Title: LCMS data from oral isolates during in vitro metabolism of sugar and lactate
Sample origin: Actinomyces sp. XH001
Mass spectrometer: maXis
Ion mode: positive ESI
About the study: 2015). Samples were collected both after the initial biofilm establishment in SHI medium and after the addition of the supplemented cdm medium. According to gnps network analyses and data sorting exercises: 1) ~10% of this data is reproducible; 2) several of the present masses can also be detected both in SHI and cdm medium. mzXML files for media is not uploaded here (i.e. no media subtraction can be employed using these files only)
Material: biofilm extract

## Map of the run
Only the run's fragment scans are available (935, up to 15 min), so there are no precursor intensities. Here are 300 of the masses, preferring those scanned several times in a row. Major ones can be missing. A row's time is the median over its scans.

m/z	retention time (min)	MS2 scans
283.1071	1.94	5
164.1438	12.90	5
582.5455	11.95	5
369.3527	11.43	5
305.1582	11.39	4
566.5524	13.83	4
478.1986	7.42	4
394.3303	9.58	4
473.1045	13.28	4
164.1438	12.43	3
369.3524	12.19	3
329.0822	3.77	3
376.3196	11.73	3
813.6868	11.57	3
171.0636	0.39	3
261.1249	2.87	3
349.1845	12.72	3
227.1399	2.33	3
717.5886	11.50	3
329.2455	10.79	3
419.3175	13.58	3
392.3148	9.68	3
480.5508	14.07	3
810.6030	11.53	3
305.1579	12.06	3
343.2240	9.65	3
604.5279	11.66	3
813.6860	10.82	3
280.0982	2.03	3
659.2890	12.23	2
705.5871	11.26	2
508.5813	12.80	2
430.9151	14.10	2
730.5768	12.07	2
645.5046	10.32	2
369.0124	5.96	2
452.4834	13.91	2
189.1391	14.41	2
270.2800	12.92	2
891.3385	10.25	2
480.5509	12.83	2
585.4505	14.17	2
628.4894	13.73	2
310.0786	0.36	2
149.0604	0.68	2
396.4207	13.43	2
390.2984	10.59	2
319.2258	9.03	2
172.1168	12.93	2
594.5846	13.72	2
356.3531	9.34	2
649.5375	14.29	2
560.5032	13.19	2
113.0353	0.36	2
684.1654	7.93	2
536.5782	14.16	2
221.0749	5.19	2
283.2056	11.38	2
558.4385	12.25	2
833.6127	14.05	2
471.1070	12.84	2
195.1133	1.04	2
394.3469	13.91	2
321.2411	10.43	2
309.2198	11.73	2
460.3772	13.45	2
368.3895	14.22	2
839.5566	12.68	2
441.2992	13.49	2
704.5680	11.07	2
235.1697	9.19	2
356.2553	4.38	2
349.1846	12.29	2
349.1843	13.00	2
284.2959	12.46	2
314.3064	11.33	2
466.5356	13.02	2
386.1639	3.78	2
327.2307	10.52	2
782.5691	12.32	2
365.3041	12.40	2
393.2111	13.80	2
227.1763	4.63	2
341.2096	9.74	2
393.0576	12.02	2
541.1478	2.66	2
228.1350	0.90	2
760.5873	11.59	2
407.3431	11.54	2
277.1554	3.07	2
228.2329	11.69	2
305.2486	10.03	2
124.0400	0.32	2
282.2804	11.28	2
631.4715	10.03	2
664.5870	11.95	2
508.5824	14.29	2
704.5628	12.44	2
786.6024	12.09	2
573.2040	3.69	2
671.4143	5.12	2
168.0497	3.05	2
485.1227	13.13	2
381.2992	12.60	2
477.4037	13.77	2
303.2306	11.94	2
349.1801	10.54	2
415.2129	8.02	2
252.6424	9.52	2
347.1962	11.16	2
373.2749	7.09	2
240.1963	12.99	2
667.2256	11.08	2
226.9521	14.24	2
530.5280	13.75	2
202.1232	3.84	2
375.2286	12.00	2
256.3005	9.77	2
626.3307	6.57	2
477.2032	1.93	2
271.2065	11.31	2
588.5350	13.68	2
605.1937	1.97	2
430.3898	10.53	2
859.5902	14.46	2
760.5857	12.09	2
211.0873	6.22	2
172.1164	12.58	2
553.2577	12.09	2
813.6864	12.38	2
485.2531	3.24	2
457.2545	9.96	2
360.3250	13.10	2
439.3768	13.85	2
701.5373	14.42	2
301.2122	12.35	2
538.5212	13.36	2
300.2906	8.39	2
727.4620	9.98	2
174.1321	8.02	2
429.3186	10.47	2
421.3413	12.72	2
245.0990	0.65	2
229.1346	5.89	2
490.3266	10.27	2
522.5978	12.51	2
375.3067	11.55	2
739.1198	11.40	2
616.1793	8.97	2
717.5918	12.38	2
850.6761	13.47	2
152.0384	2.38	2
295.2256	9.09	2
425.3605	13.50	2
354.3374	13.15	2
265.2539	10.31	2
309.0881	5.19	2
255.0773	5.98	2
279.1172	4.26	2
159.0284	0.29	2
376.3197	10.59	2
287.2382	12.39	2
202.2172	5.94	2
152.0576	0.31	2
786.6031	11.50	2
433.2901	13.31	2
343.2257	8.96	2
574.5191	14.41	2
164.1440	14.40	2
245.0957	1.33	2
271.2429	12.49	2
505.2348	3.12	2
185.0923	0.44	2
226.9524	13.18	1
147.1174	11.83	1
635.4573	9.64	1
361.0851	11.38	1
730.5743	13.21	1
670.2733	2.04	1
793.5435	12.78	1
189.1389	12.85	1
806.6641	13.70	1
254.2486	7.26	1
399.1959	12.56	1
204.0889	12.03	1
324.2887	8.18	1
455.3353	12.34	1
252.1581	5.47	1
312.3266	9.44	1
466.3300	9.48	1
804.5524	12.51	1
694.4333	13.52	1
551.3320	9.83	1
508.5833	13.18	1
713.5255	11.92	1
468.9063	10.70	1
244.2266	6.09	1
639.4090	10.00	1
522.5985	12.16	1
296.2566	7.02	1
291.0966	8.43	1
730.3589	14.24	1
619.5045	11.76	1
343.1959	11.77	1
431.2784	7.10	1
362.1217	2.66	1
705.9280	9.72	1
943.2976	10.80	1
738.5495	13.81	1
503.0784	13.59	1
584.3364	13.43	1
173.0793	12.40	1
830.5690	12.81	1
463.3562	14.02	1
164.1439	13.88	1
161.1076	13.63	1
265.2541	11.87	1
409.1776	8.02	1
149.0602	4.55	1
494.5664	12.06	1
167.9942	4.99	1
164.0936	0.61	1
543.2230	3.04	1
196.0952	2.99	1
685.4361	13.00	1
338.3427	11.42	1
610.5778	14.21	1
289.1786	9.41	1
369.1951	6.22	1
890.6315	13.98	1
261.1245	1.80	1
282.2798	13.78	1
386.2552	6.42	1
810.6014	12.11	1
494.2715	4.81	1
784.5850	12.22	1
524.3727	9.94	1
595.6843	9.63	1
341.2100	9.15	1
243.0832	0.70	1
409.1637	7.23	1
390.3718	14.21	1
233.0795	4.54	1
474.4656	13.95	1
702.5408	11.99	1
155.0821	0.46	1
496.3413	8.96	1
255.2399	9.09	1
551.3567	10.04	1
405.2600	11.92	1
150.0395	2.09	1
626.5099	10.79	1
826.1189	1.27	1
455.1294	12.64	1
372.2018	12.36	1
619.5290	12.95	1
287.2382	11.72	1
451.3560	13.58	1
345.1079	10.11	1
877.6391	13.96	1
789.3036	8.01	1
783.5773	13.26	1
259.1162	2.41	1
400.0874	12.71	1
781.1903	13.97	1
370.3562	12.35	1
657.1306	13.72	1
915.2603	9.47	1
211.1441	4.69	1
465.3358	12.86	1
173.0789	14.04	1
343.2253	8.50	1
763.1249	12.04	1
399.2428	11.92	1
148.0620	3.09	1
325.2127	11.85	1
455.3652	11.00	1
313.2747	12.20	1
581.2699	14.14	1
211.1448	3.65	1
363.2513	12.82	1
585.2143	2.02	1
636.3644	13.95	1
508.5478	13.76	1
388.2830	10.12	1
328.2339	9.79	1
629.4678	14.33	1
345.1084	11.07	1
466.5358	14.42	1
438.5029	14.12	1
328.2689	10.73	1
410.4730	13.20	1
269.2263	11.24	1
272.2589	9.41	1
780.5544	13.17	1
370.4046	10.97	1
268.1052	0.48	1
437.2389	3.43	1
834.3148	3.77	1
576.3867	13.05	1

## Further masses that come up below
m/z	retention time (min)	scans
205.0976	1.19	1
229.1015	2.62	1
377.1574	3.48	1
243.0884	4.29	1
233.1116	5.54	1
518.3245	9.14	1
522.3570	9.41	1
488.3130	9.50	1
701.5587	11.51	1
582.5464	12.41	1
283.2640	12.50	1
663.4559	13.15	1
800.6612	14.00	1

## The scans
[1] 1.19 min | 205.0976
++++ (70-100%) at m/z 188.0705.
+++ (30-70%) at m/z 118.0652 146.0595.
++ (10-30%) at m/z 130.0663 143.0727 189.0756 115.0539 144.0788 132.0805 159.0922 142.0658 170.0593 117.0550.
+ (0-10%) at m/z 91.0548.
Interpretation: C11H12N2O2, [M+H]+: Tryptophan or an isomer (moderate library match). NC(Cc1c[nH]c2ccccc12)C(=O)O.
Annotated peaks:
  91.0548: C7H7+ (loss of C4H6N2O2)
  115.0539: C9H7+ (loss of C2H6N2O2)
  118.0652: C8H8N+ (loss of C3H5NO2)
  130.0663: C9H8N+ (loss of C2H5NO2)
  132.0805: C9H10N+ (loss of C2H3NO2)
  142.0658: C10H8N+ (loss of CH5NO2)
  144.0788: C10H10N+ (loss of CH3NO2)
  146.0595: C9H8NO+ (loss of C2H5NO)
  159.0922: C10H11N2+ (loss of CH2O2)
  170.0593: C11H8NO+ (loss of H2O + NH3)
  188.0705: C11H10NO2+ (loss of NH3)

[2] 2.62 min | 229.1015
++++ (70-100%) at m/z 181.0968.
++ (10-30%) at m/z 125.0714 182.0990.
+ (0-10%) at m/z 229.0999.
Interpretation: [M+H]+ of C10H16N2O2S; a weak lead is cyclo(methionylpropyl), CSCCC1NC(=O)C2CCCN2C1=O or something close to it.
Annotated peaks:
  125.0714: C6H9N2O+ (loss of C4H8OS)
  181.0968: C9H13N2O2+ (loss of CH4S)
  229.0999: C10H17N2O2S+ (precursor)

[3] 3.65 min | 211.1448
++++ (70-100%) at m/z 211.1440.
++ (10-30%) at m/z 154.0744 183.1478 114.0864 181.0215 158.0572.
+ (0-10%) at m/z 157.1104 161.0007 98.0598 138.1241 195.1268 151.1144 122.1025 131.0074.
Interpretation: [M+H]+ of C11H18N2O2; a weak lead is Cyclo(proline-leucine), CC(C)CC1NC(=O)C2CCCN2C1=O or something close to it.

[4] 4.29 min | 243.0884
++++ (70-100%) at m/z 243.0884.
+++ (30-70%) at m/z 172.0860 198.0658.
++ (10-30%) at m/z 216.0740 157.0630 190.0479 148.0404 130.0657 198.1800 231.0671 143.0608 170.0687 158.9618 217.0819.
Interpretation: [M+H]+ of C12H10N4O2; best candidate, uncertain: lumichrome, Cc1cc2nc3[nH]c(=O)[nH]c(=O)c3nc2cc1C.

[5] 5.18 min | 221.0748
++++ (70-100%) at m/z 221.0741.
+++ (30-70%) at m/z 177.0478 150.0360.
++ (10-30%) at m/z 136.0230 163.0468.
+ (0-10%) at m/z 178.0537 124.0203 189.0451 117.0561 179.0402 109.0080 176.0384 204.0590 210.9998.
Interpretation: Likely 2-(4-Morpholinyl)benzothiazole, c1ccc2sc(N3CCOCC3)nc2c1 (C11H12N2OS, [M+H]+). Likely class: Benzothiazoles.
Annotated peaks:
  124.0203: C6H6NS+ (loss of C5H7NO)
  136.0230: C7H6NS+ (piece *c1nc2ccccc2s1)
  150.0360: C8H8NS+ (loss of C3H5NO)
  177.0478: C9H9N2S+ (loss of C2H4O)
  221.0741: C11H13N2OS+ (precursor)
Candidates for C11H12N2OS [M+H]+, with the chance of each:
  2-(4-Morpholinyl)benzothiazole, c1ccc2sc(N3CCOCC3)nc2c1, p=83%
  4-(1,2-benzothiazol-3-yl)morpholine, c1ccc2c(N3CCOCC3)nsc2c1, p=3%
  other, p=14%

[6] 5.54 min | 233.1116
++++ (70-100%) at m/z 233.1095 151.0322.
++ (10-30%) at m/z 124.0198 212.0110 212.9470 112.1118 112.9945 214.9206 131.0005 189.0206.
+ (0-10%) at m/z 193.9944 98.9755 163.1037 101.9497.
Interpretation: Likely N-Cyclohexyl-1,3-benzothiazol-2-amine, c1ccc2sc(NC3CCCCC3)nc2c1 (C13H16N2S, [M+H]+). This scan alone may not settle the call.
Annotated peaks:
  112.1118: C7H14N+ (loss of C6H3NS)
  124.0198: C6H6NS+ (loss of C7H11N)
  151.0322: C7H7N2S+ (piece *Nc1nc2ccccc2s1)
  233.1095: C13H17N2S+ (precursor)
Candidates for C13H16N2S [M+H]+, with the chance of each:
  N-Cyclohexyl-1,3-benzothiazol-2-amine, c1ccc2sc(NC3CCCCC3)nc2c1, p=72%
  other, p=28%

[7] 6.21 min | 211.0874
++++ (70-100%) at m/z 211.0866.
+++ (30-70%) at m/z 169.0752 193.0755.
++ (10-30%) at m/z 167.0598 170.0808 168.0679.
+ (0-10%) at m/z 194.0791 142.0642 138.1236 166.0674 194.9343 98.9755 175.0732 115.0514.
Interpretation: Likely 1-acetyl beta carboline, CC(=O)c1nccc2c1[nH]c1ccccc12 (C13H10N2O, [M+H]+). Likely class: Harmala alkaloids.
Annotated peaks:
  142.0642: C10H8N+ (loss of C3H3NO)
  167.0598: C11H7N2+ (loss of C2H4O)
  169.0752: C11H9N2+ (loss of C2H2O)
  193.0755: C13H9N2+ (loss of H2O)
  211.0866: C13H11N2O+ (precursor)
Candidates for C13H10N2O [M+H]+, with the chance of each:
  1-acetyl beta carboline, CC(=O)c1nccc2c1[nH]c1ccccc12, p=88%
  other, p=12%

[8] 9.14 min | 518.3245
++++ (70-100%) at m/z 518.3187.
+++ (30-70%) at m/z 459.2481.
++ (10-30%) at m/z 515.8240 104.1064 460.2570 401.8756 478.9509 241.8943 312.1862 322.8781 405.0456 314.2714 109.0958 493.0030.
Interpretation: A weak lead: LPC 16:0, C24H50NO7P, [M+Na]+.

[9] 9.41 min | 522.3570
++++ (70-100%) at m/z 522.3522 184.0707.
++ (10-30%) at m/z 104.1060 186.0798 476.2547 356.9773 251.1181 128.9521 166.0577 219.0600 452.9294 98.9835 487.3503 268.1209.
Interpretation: Level 3: LPC 18:1 | C26H52NO7P | [M+H]+.
Annotated peaks:
  98.9835: H4O4P+
  104.1060: C5H14NO+
  184.0707: C5H15NO4P+
  219.0600: C5H16O7P+
  522.3522: C26H53NO7P+ (precursor)

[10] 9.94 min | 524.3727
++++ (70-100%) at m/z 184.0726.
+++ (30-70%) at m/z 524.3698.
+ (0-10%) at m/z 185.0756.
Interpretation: Level 3: LPC 18:0 | C26H54NO7P | [M+H]+.
Annotated peaks:
  184.0726: C5H15NO4P+
  524.3698: C26H55NO7P+ (precursor)

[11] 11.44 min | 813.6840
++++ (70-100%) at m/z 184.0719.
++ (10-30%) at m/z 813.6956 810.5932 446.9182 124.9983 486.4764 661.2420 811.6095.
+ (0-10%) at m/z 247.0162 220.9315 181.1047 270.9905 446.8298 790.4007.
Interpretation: sphingomyelin; SM 42:2;O2; C47H93N2O6P; [M+H]+.
Annotated peaks:
  184.0719: C5H15NO4P+

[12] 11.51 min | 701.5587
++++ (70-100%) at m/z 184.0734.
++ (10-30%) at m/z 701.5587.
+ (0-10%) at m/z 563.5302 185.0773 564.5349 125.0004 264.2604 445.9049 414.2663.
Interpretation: SM 34:2;O2, C39H77N2O6P, [M+H]+; sphingomyelin by its class-specific fragments.
Annotated peaks:
  125.0004: C2H6O4P+
  564.5349: C36H70NO3+ (loss of C3H8NO3P)
  701.5587: C39H78N2O6P+ (precursor)

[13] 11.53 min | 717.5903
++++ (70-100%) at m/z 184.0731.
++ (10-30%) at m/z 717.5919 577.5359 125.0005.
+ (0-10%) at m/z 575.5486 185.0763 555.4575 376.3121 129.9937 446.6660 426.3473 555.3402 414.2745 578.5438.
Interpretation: Level 3: SM 35:1;O2 | C40H81N2O6P | [M+H]+. Sum composition; the individual chains are not resolved.
Annotated peaks:
  125.0005: C2H6O4P+
  717.5919: C40H82N2O6P+ (precursor)

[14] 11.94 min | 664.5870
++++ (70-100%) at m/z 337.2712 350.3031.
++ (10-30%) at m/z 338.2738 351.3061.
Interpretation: A weak lead: Cer 39:0;O4, C39H79NO5, [M+Na]+.

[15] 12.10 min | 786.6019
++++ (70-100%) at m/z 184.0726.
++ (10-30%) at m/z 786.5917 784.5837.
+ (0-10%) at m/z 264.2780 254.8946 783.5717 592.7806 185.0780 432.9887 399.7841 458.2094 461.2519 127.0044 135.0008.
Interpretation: [M+H]+ of PC 36:2, C44H84NO8P (rule-based lipid annotation).
Annotated peaks:
  184.0726: C5H15NO4P+
  786.5917: C44H85NO8P+ (precursor)

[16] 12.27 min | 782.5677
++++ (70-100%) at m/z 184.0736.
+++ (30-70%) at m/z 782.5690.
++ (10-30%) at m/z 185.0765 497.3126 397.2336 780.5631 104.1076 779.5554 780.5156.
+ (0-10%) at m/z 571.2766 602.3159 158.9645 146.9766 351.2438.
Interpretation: A weak lead: PC 36:4, C44H80NO8P, [M+H]+.
Annotated peaks:
  104.1076: C5H14NO+

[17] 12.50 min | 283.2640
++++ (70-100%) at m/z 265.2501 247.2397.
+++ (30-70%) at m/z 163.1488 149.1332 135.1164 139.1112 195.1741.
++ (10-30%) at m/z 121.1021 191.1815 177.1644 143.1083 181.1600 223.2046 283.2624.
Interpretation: A weak lead: FA 18:1, C18H34O2, [M+H]+.
Annotated peaks:
  121.1021: C9H13+
  135.1164: C10H15+
  139.1112: C9H15O+ (loss of C9H20O)
  149.1332: C11H17+
  181.1600: C12H21O+ (loss of C6H14O)
  195.1741: C13H23O+ (loss of C5H12O)
  223.2046: C15H27O+ (loss of C3H8O)
  247.2397: C18H31+ (loss of 2 H2O)
  265.2501: C18H33O+ (loss of H2O)
  283.2624: C18H35O2+ (precursor)

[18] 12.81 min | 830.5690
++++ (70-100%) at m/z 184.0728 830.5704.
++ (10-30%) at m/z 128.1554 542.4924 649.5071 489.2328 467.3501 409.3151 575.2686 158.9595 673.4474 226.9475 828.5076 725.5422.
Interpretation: A weak lead: PC 40:7;O, C48H82NO9P, [M+H-H2O]+.
Annotated peaks:
  184.0728: C5H15NO4P+
  542.4924: C36H64NO2+
  725.5422: C42H78O7P+ (loss of C6H3NO)
  830.5704: C48H81NO8P+ (precursor)

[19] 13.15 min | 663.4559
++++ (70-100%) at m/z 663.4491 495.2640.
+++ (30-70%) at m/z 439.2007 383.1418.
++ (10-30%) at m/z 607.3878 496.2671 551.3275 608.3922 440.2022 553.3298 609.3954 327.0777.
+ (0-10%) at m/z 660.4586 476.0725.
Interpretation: Formula C42H63O4P, ion [M+H]+. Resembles Tris(2,4-di-tert-butylphenyl)phosphate (CC(C)(C)c1ccc(OP(=O)(Oc2ccc(C(C)(C)C)cc2C(C)(C)C)Oc2ccc(C(C)(C)C)cc2C(C)(C)C)c(C(C)(C)C)c1) but not peak for peak; possibly an isomer.
Annotated peaks:
  383.1418: C22H24O4P+
  439.2007: C26H32O4P+
  495.2640: C30H40O4P+ (loss of C12H24)
  551.3275: C34H48O4P+ (loss of C8H16)
  607.3878: C38H56O4P+ (loss of C4H8)
  663.4491: C42H64O4P+ (precursor)

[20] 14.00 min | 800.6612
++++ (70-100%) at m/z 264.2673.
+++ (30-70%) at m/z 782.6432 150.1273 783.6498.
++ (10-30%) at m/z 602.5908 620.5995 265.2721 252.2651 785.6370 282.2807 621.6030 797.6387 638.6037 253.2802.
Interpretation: A weak lead: HexCer 40:1;O3, C46H89NO9, [M+H]+.
Annotated peaks:
  150.1273: C10H16N+
  252.2651: C17H34N+
  264.2673: C18H34N+
  282.2807: C18H36NO+
  602.5908: C40H76NO2+ (loss of C6H14O7)
  620.5995: C40H78NO3+ (loss of C6H12O6)
  638.6037: C40H80NO4+ (loss of C6H10O5)
  782.6432: C46H88NO8+ (loss of H2O)

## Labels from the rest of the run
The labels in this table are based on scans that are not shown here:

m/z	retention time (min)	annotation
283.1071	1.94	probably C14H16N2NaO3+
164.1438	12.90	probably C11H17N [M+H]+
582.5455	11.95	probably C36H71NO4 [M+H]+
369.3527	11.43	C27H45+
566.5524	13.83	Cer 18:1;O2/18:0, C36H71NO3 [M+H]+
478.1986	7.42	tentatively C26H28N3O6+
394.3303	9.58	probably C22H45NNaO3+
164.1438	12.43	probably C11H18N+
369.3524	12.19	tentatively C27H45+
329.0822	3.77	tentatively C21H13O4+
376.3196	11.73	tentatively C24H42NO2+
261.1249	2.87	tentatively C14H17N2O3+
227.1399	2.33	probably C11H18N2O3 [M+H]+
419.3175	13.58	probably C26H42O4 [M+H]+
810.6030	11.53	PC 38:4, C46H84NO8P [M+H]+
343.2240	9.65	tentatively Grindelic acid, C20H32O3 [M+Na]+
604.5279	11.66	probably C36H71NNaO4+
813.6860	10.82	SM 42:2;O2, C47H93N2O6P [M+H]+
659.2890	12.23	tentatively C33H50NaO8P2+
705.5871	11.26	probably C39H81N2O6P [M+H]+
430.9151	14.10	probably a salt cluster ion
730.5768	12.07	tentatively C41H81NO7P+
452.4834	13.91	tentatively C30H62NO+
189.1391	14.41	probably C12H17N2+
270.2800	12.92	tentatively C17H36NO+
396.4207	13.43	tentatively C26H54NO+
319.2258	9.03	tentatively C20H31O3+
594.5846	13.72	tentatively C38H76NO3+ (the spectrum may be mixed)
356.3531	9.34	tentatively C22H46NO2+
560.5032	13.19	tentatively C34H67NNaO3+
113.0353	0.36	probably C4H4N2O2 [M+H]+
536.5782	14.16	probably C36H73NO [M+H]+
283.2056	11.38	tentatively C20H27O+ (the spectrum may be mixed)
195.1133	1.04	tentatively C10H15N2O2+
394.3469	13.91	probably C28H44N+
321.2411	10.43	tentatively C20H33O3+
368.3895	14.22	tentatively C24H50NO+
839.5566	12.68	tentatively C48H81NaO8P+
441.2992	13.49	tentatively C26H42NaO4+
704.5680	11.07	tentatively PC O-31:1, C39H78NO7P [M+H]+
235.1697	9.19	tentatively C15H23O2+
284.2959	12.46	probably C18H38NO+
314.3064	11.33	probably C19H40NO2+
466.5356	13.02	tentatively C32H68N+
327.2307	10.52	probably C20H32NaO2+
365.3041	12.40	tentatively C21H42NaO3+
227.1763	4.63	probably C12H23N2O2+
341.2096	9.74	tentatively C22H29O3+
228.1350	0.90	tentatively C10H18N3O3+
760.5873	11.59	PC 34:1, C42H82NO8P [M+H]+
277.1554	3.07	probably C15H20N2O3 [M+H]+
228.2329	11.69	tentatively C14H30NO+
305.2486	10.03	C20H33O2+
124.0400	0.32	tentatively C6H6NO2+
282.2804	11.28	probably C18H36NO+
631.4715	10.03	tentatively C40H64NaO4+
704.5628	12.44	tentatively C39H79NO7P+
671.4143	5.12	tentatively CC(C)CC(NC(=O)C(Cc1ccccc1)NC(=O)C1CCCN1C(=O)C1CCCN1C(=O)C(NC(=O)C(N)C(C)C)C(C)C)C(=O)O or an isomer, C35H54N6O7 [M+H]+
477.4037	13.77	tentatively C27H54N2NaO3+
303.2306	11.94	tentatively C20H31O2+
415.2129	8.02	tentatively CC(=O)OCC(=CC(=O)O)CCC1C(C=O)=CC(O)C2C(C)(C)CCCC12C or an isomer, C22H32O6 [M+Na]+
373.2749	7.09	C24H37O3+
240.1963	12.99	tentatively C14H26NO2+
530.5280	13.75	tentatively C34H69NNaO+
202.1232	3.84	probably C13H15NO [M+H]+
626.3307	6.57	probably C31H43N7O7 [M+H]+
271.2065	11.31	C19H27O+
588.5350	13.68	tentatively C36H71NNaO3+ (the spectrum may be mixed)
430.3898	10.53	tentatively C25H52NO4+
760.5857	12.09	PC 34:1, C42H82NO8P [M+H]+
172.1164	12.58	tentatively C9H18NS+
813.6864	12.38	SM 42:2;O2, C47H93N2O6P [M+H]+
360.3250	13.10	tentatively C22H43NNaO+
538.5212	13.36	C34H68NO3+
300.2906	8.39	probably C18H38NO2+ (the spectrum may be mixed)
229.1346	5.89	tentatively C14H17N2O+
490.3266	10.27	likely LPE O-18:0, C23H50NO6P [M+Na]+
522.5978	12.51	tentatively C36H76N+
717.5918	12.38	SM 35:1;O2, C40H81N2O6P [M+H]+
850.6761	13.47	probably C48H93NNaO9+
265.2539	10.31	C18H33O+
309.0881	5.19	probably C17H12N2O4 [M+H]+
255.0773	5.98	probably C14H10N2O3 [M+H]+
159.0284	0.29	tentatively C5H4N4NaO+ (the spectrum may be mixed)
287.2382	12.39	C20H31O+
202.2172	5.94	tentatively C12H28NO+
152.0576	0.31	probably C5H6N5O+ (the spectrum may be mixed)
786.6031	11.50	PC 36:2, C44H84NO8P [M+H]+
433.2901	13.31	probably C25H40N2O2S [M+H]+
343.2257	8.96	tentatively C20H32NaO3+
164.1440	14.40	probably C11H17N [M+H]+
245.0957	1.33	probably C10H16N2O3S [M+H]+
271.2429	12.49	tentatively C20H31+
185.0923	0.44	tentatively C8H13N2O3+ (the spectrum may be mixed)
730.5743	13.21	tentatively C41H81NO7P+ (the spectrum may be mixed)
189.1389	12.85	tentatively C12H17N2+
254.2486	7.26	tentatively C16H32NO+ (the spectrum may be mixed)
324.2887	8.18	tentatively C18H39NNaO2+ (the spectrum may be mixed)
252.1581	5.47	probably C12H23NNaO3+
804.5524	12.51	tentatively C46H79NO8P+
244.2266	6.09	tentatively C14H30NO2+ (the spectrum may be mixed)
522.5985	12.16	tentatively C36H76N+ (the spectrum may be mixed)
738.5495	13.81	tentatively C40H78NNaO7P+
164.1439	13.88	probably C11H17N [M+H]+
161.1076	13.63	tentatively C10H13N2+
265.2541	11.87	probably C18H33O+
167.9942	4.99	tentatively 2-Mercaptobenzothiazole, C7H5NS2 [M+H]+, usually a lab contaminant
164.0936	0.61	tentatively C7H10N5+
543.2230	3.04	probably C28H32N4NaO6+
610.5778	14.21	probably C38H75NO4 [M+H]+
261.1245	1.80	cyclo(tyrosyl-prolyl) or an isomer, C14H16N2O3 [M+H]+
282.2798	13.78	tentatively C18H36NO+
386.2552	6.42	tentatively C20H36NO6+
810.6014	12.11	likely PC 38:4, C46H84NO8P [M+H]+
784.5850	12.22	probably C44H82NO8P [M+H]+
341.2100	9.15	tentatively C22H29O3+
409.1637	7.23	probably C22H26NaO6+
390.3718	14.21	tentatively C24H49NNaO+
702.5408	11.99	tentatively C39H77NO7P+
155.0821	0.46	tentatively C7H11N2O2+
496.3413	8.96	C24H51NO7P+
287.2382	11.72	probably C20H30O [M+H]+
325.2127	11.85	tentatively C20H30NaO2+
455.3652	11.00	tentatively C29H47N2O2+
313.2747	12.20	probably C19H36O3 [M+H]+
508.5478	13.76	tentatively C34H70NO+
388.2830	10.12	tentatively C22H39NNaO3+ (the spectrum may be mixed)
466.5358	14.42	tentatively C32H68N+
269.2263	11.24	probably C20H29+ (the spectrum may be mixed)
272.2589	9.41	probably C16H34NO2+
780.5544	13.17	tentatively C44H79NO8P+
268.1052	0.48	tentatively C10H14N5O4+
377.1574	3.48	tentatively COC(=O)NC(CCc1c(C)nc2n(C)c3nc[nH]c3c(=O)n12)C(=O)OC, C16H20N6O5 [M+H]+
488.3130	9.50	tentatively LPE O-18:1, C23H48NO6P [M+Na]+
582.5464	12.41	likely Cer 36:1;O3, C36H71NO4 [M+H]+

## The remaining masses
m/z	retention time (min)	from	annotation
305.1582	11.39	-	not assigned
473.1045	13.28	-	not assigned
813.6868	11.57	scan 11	SM 42:2;O2, C47H93N2O6P [M+H]+
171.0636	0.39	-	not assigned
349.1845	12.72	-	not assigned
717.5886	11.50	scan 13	SM 35:1;O2, C40H81N2O6P [M+H]+
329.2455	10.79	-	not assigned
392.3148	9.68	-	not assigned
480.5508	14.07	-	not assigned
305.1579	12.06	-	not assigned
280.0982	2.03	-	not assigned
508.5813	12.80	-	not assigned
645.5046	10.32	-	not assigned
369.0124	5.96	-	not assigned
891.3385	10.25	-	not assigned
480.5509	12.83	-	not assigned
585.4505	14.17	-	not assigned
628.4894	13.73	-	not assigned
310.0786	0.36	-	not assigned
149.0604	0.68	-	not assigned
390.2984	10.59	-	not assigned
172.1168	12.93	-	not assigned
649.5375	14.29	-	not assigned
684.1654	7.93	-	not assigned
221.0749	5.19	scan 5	likely 2-(4-Morpholinyl)benzothiazole, C11H12N2OS [M+H]+, usually a lab contaminant
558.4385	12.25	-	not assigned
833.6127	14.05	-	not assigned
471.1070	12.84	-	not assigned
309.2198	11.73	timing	probably [M+Na]+ of the molecule that gives 287.2382 (C20H30O)
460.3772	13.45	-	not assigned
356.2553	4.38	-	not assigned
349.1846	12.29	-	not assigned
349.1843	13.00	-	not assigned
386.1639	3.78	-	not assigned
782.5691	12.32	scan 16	tentatively PC 36:4, C44H80NO8P [M+H]+
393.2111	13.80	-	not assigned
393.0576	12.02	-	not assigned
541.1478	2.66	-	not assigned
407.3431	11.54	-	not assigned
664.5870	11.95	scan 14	tentatively Cer 39:0;O4, C39H79NO5 [M+Na]+
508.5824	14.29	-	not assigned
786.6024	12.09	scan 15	PC 36:2, C44H84NO8P [M+H]+
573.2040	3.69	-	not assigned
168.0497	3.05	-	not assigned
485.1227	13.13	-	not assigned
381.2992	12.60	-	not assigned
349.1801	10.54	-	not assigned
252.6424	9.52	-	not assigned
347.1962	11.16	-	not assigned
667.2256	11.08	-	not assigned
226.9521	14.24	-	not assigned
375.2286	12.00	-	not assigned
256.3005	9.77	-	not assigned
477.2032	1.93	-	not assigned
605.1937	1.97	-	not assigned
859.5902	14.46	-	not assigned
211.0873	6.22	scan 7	likely 1-acetyl beta carboline, C13H10N2O [M+H]+
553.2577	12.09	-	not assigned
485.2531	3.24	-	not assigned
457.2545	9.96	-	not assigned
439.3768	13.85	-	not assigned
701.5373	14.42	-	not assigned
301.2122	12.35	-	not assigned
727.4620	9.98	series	probably an ethoxylated polymer, in a series 44.026 Da apart in neutral mass
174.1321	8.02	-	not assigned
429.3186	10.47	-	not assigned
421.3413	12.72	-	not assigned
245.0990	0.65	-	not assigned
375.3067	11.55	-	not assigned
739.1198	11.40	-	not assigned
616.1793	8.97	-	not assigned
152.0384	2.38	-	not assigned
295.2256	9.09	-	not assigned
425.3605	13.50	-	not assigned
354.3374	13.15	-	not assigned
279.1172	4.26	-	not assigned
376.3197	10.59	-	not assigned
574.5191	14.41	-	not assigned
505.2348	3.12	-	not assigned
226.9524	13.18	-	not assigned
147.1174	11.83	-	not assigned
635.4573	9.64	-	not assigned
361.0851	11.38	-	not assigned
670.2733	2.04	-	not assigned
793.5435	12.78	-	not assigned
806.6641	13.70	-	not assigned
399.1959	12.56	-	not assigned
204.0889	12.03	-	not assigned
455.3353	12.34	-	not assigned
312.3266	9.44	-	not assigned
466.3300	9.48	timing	probably [M+H]+ of the molecule that gives 488.3130 (tentatively LPE O-18:1)
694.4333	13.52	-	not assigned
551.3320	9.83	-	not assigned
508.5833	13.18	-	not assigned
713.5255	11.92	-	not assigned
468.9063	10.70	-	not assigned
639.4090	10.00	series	probably an ethoxylated polymer, in a series 44.026 Da apart in neutral mass
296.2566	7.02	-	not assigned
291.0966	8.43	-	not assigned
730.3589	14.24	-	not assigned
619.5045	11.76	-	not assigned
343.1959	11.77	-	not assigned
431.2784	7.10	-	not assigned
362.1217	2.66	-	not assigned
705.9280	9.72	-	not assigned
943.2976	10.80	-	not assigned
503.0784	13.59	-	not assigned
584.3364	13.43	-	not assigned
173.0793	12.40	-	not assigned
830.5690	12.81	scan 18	tentatively PC 40:7;O, C48H82NO9P [M+H-H2O]+
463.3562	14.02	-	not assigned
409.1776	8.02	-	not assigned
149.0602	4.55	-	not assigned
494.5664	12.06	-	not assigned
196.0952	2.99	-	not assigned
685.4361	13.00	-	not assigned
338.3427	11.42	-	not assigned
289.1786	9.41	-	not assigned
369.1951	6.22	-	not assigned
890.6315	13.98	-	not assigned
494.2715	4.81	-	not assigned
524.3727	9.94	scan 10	LPC 18:0, C26H54NO7P [M+H]+
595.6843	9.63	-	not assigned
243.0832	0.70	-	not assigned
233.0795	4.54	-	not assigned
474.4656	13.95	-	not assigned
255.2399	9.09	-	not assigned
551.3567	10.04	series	probably an ethoxylated polymer, in a series 44.026 Da apart in neutral mass
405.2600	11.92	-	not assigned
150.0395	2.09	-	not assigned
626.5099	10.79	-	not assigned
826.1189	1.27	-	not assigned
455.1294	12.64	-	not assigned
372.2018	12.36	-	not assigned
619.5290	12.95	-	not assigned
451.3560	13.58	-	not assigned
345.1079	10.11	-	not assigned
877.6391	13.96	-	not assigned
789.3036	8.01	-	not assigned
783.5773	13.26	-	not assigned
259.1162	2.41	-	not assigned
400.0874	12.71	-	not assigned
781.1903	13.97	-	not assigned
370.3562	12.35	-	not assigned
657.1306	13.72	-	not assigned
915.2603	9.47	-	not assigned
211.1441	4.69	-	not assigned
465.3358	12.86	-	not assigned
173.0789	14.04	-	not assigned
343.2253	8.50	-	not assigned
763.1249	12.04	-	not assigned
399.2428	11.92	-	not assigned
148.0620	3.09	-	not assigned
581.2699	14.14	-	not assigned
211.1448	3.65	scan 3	tentatively Cyclo(proline-leucine) or an isomer, C11H18N2O2 [M+H]+
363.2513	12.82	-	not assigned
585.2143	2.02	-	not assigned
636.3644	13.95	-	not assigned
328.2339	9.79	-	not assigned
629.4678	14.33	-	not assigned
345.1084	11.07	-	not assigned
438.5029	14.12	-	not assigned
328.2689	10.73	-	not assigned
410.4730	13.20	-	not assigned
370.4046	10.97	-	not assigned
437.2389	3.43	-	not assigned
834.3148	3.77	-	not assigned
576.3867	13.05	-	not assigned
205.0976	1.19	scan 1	tentatively Tryptophan or an isomer, C11H12N2O2 [M+H]+
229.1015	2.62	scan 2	tentatively cyclo(methionylpropyl) or an isomer, C10H16N2O2S [M+H]+
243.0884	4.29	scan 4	tentatively lumichrome, C12H10N4O2 [M+H]+
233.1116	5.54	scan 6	likely N-Cyclohexyl-1,3-benzothiazol-2-amine, C13H16N2S [M+H]+, usually a lab contaminant
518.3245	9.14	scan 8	tentatively LPC 16:0, C24H50NO7P [M+Na]+
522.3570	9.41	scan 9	LPC 18:1, C26H52NO7P [M+H]+
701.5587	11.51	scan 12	SM 34:2;O2, C39H77N2O6P [M+H]+
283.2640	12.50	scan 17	tentatively FA 18:1, C18H34O2 [M+H]+
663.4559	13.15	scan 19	tentatively Tris(2,4-di-tert-butylphenyl)phosphate or an isomer, C42H63O4P [M+H]+, usually a lab contaminant
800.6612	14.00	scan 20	tentatively HexCer 40:1;O3, C46H89NO9 [M+H]+

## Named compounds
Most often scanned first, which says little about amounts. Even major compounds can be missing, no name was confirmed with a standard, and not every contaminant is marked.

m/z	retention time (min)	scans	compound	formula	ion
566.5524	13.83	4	Cer 18:1;O2/18:0	C36H71NO3	[M+H]+
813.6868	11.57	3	SM 42:2;O2	C47H93N2O6P	[M+H]+
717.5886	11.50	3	SM 35:1;O2	C40H81N2O6P	[M+H]+
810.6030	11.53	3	PC 38:4	C46H84NO8P	[M+H]+
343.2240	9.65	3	tentatively Grindelic acid	C20H32O3	[M+Na]+
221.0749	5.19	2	likely 2-(4-Morpholinyl)benzothiazole, usually a lab contaminant	C11H12N2OS	[M+H]+
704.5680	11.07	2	tentatively PC O-31:1	C39H78NO7P	[M+H]+
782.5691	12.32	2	tentatively PC 36:4	C44H80NO8P	[M+H]+
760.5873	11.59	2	PC 34:1	C42H82NO8P	[M+H]+
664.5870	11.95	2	tentatively Cer 39:0;O4	C39H79NO5	[M+Na]+
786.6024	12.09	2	PC 36:2	C44H84NO8P	[M+H]+
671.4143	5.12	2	tentatively CC(C)CC(NC(=O)C(Cc1ccccc1)NC(=O)C1CCCN1C(=O)C1CCCN1C(=O)C(NC(=O)C(N)C(C)C)C(C)C)C(=O)O or an isomer	C35H54N6O7	[M+H]+
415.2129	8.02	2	tentatively CC(=O)OCC(=CC(=O)O)CCC1C(C=O)=CC(O)C2C(C)(C)CCCC12C or an isomer	C22H32O6	[M+Na]+
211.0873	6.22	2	likely 1-acetyl beta carboline	C13H10N2O	[M+H]+
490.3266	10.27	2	likely LPE O-18:0	C23H50NO6P	[M+Na]+
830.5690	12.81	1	tentatively PC 40:7;O	C48H82NO9P	[M+H-H2O]+
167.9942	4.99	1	tentatively 2-Mercaptobenzothiazole, usually a lab contaminant	C7H5NS2	[M+H]+
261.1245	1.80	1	cyclo(tyrosyl-prolyl) or an isomer	C14H16N2O3	[M+H]+
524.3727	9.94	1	LPC 18:0	C26H54NO7P	[M+H]+
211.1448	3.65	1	tentatively Cyclo(proline-leucine) or an isomer	C11H18N2O2	[M+H]+
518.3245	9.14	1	tentatively LPC 16:0	C24H50NO7P	[M+Na]+
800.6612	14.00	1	tentatively HexCer 40:1;O3	C46H89NO9	[M+H]+
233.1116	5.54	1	likely N-Cyclohexyl-1,3-benzothiazol-2-amine, usually a lab contaminant	C13H16N2S	[M+H]+
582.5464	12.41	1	likely Cer 36:1;O3	C36H71NO4	[M+H]+
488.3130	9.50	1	tentatively LPE O-18:1	C23H48NO6P	[M+Na]+
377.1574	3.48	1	tentatively COC(=O)NC(CCc1c(C)nc2n(C)c3nc[nH]c3c(=O)n12)C(=O)OC	C16H20N6O5	[M+H]+
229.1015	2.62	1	tentatively cyclo(methionylpropyl) or an isomer	C10H16N2O2S	[M+H]+
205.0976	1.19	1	tentatively Tryptophan or an isomer	C11H12N2O2	[M+H]+
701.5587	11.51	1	SM 34:2;O2	C39H77N2O6P	[M+H]+
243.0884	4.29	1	tentatively lumichrome	C12H10N4O2	[M+H]+
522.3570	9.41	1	LPC 18:1	C26H52NO7P	[M+H]+
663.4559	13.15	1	tentatively Tris(2,4-di-tert-butylphenyl)phosphate or an isomer, usually a lab contaminant	C42H63O4P	[M+H]+
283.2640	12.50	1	tentatively FA 18:1	C18H34O2	[M+H]+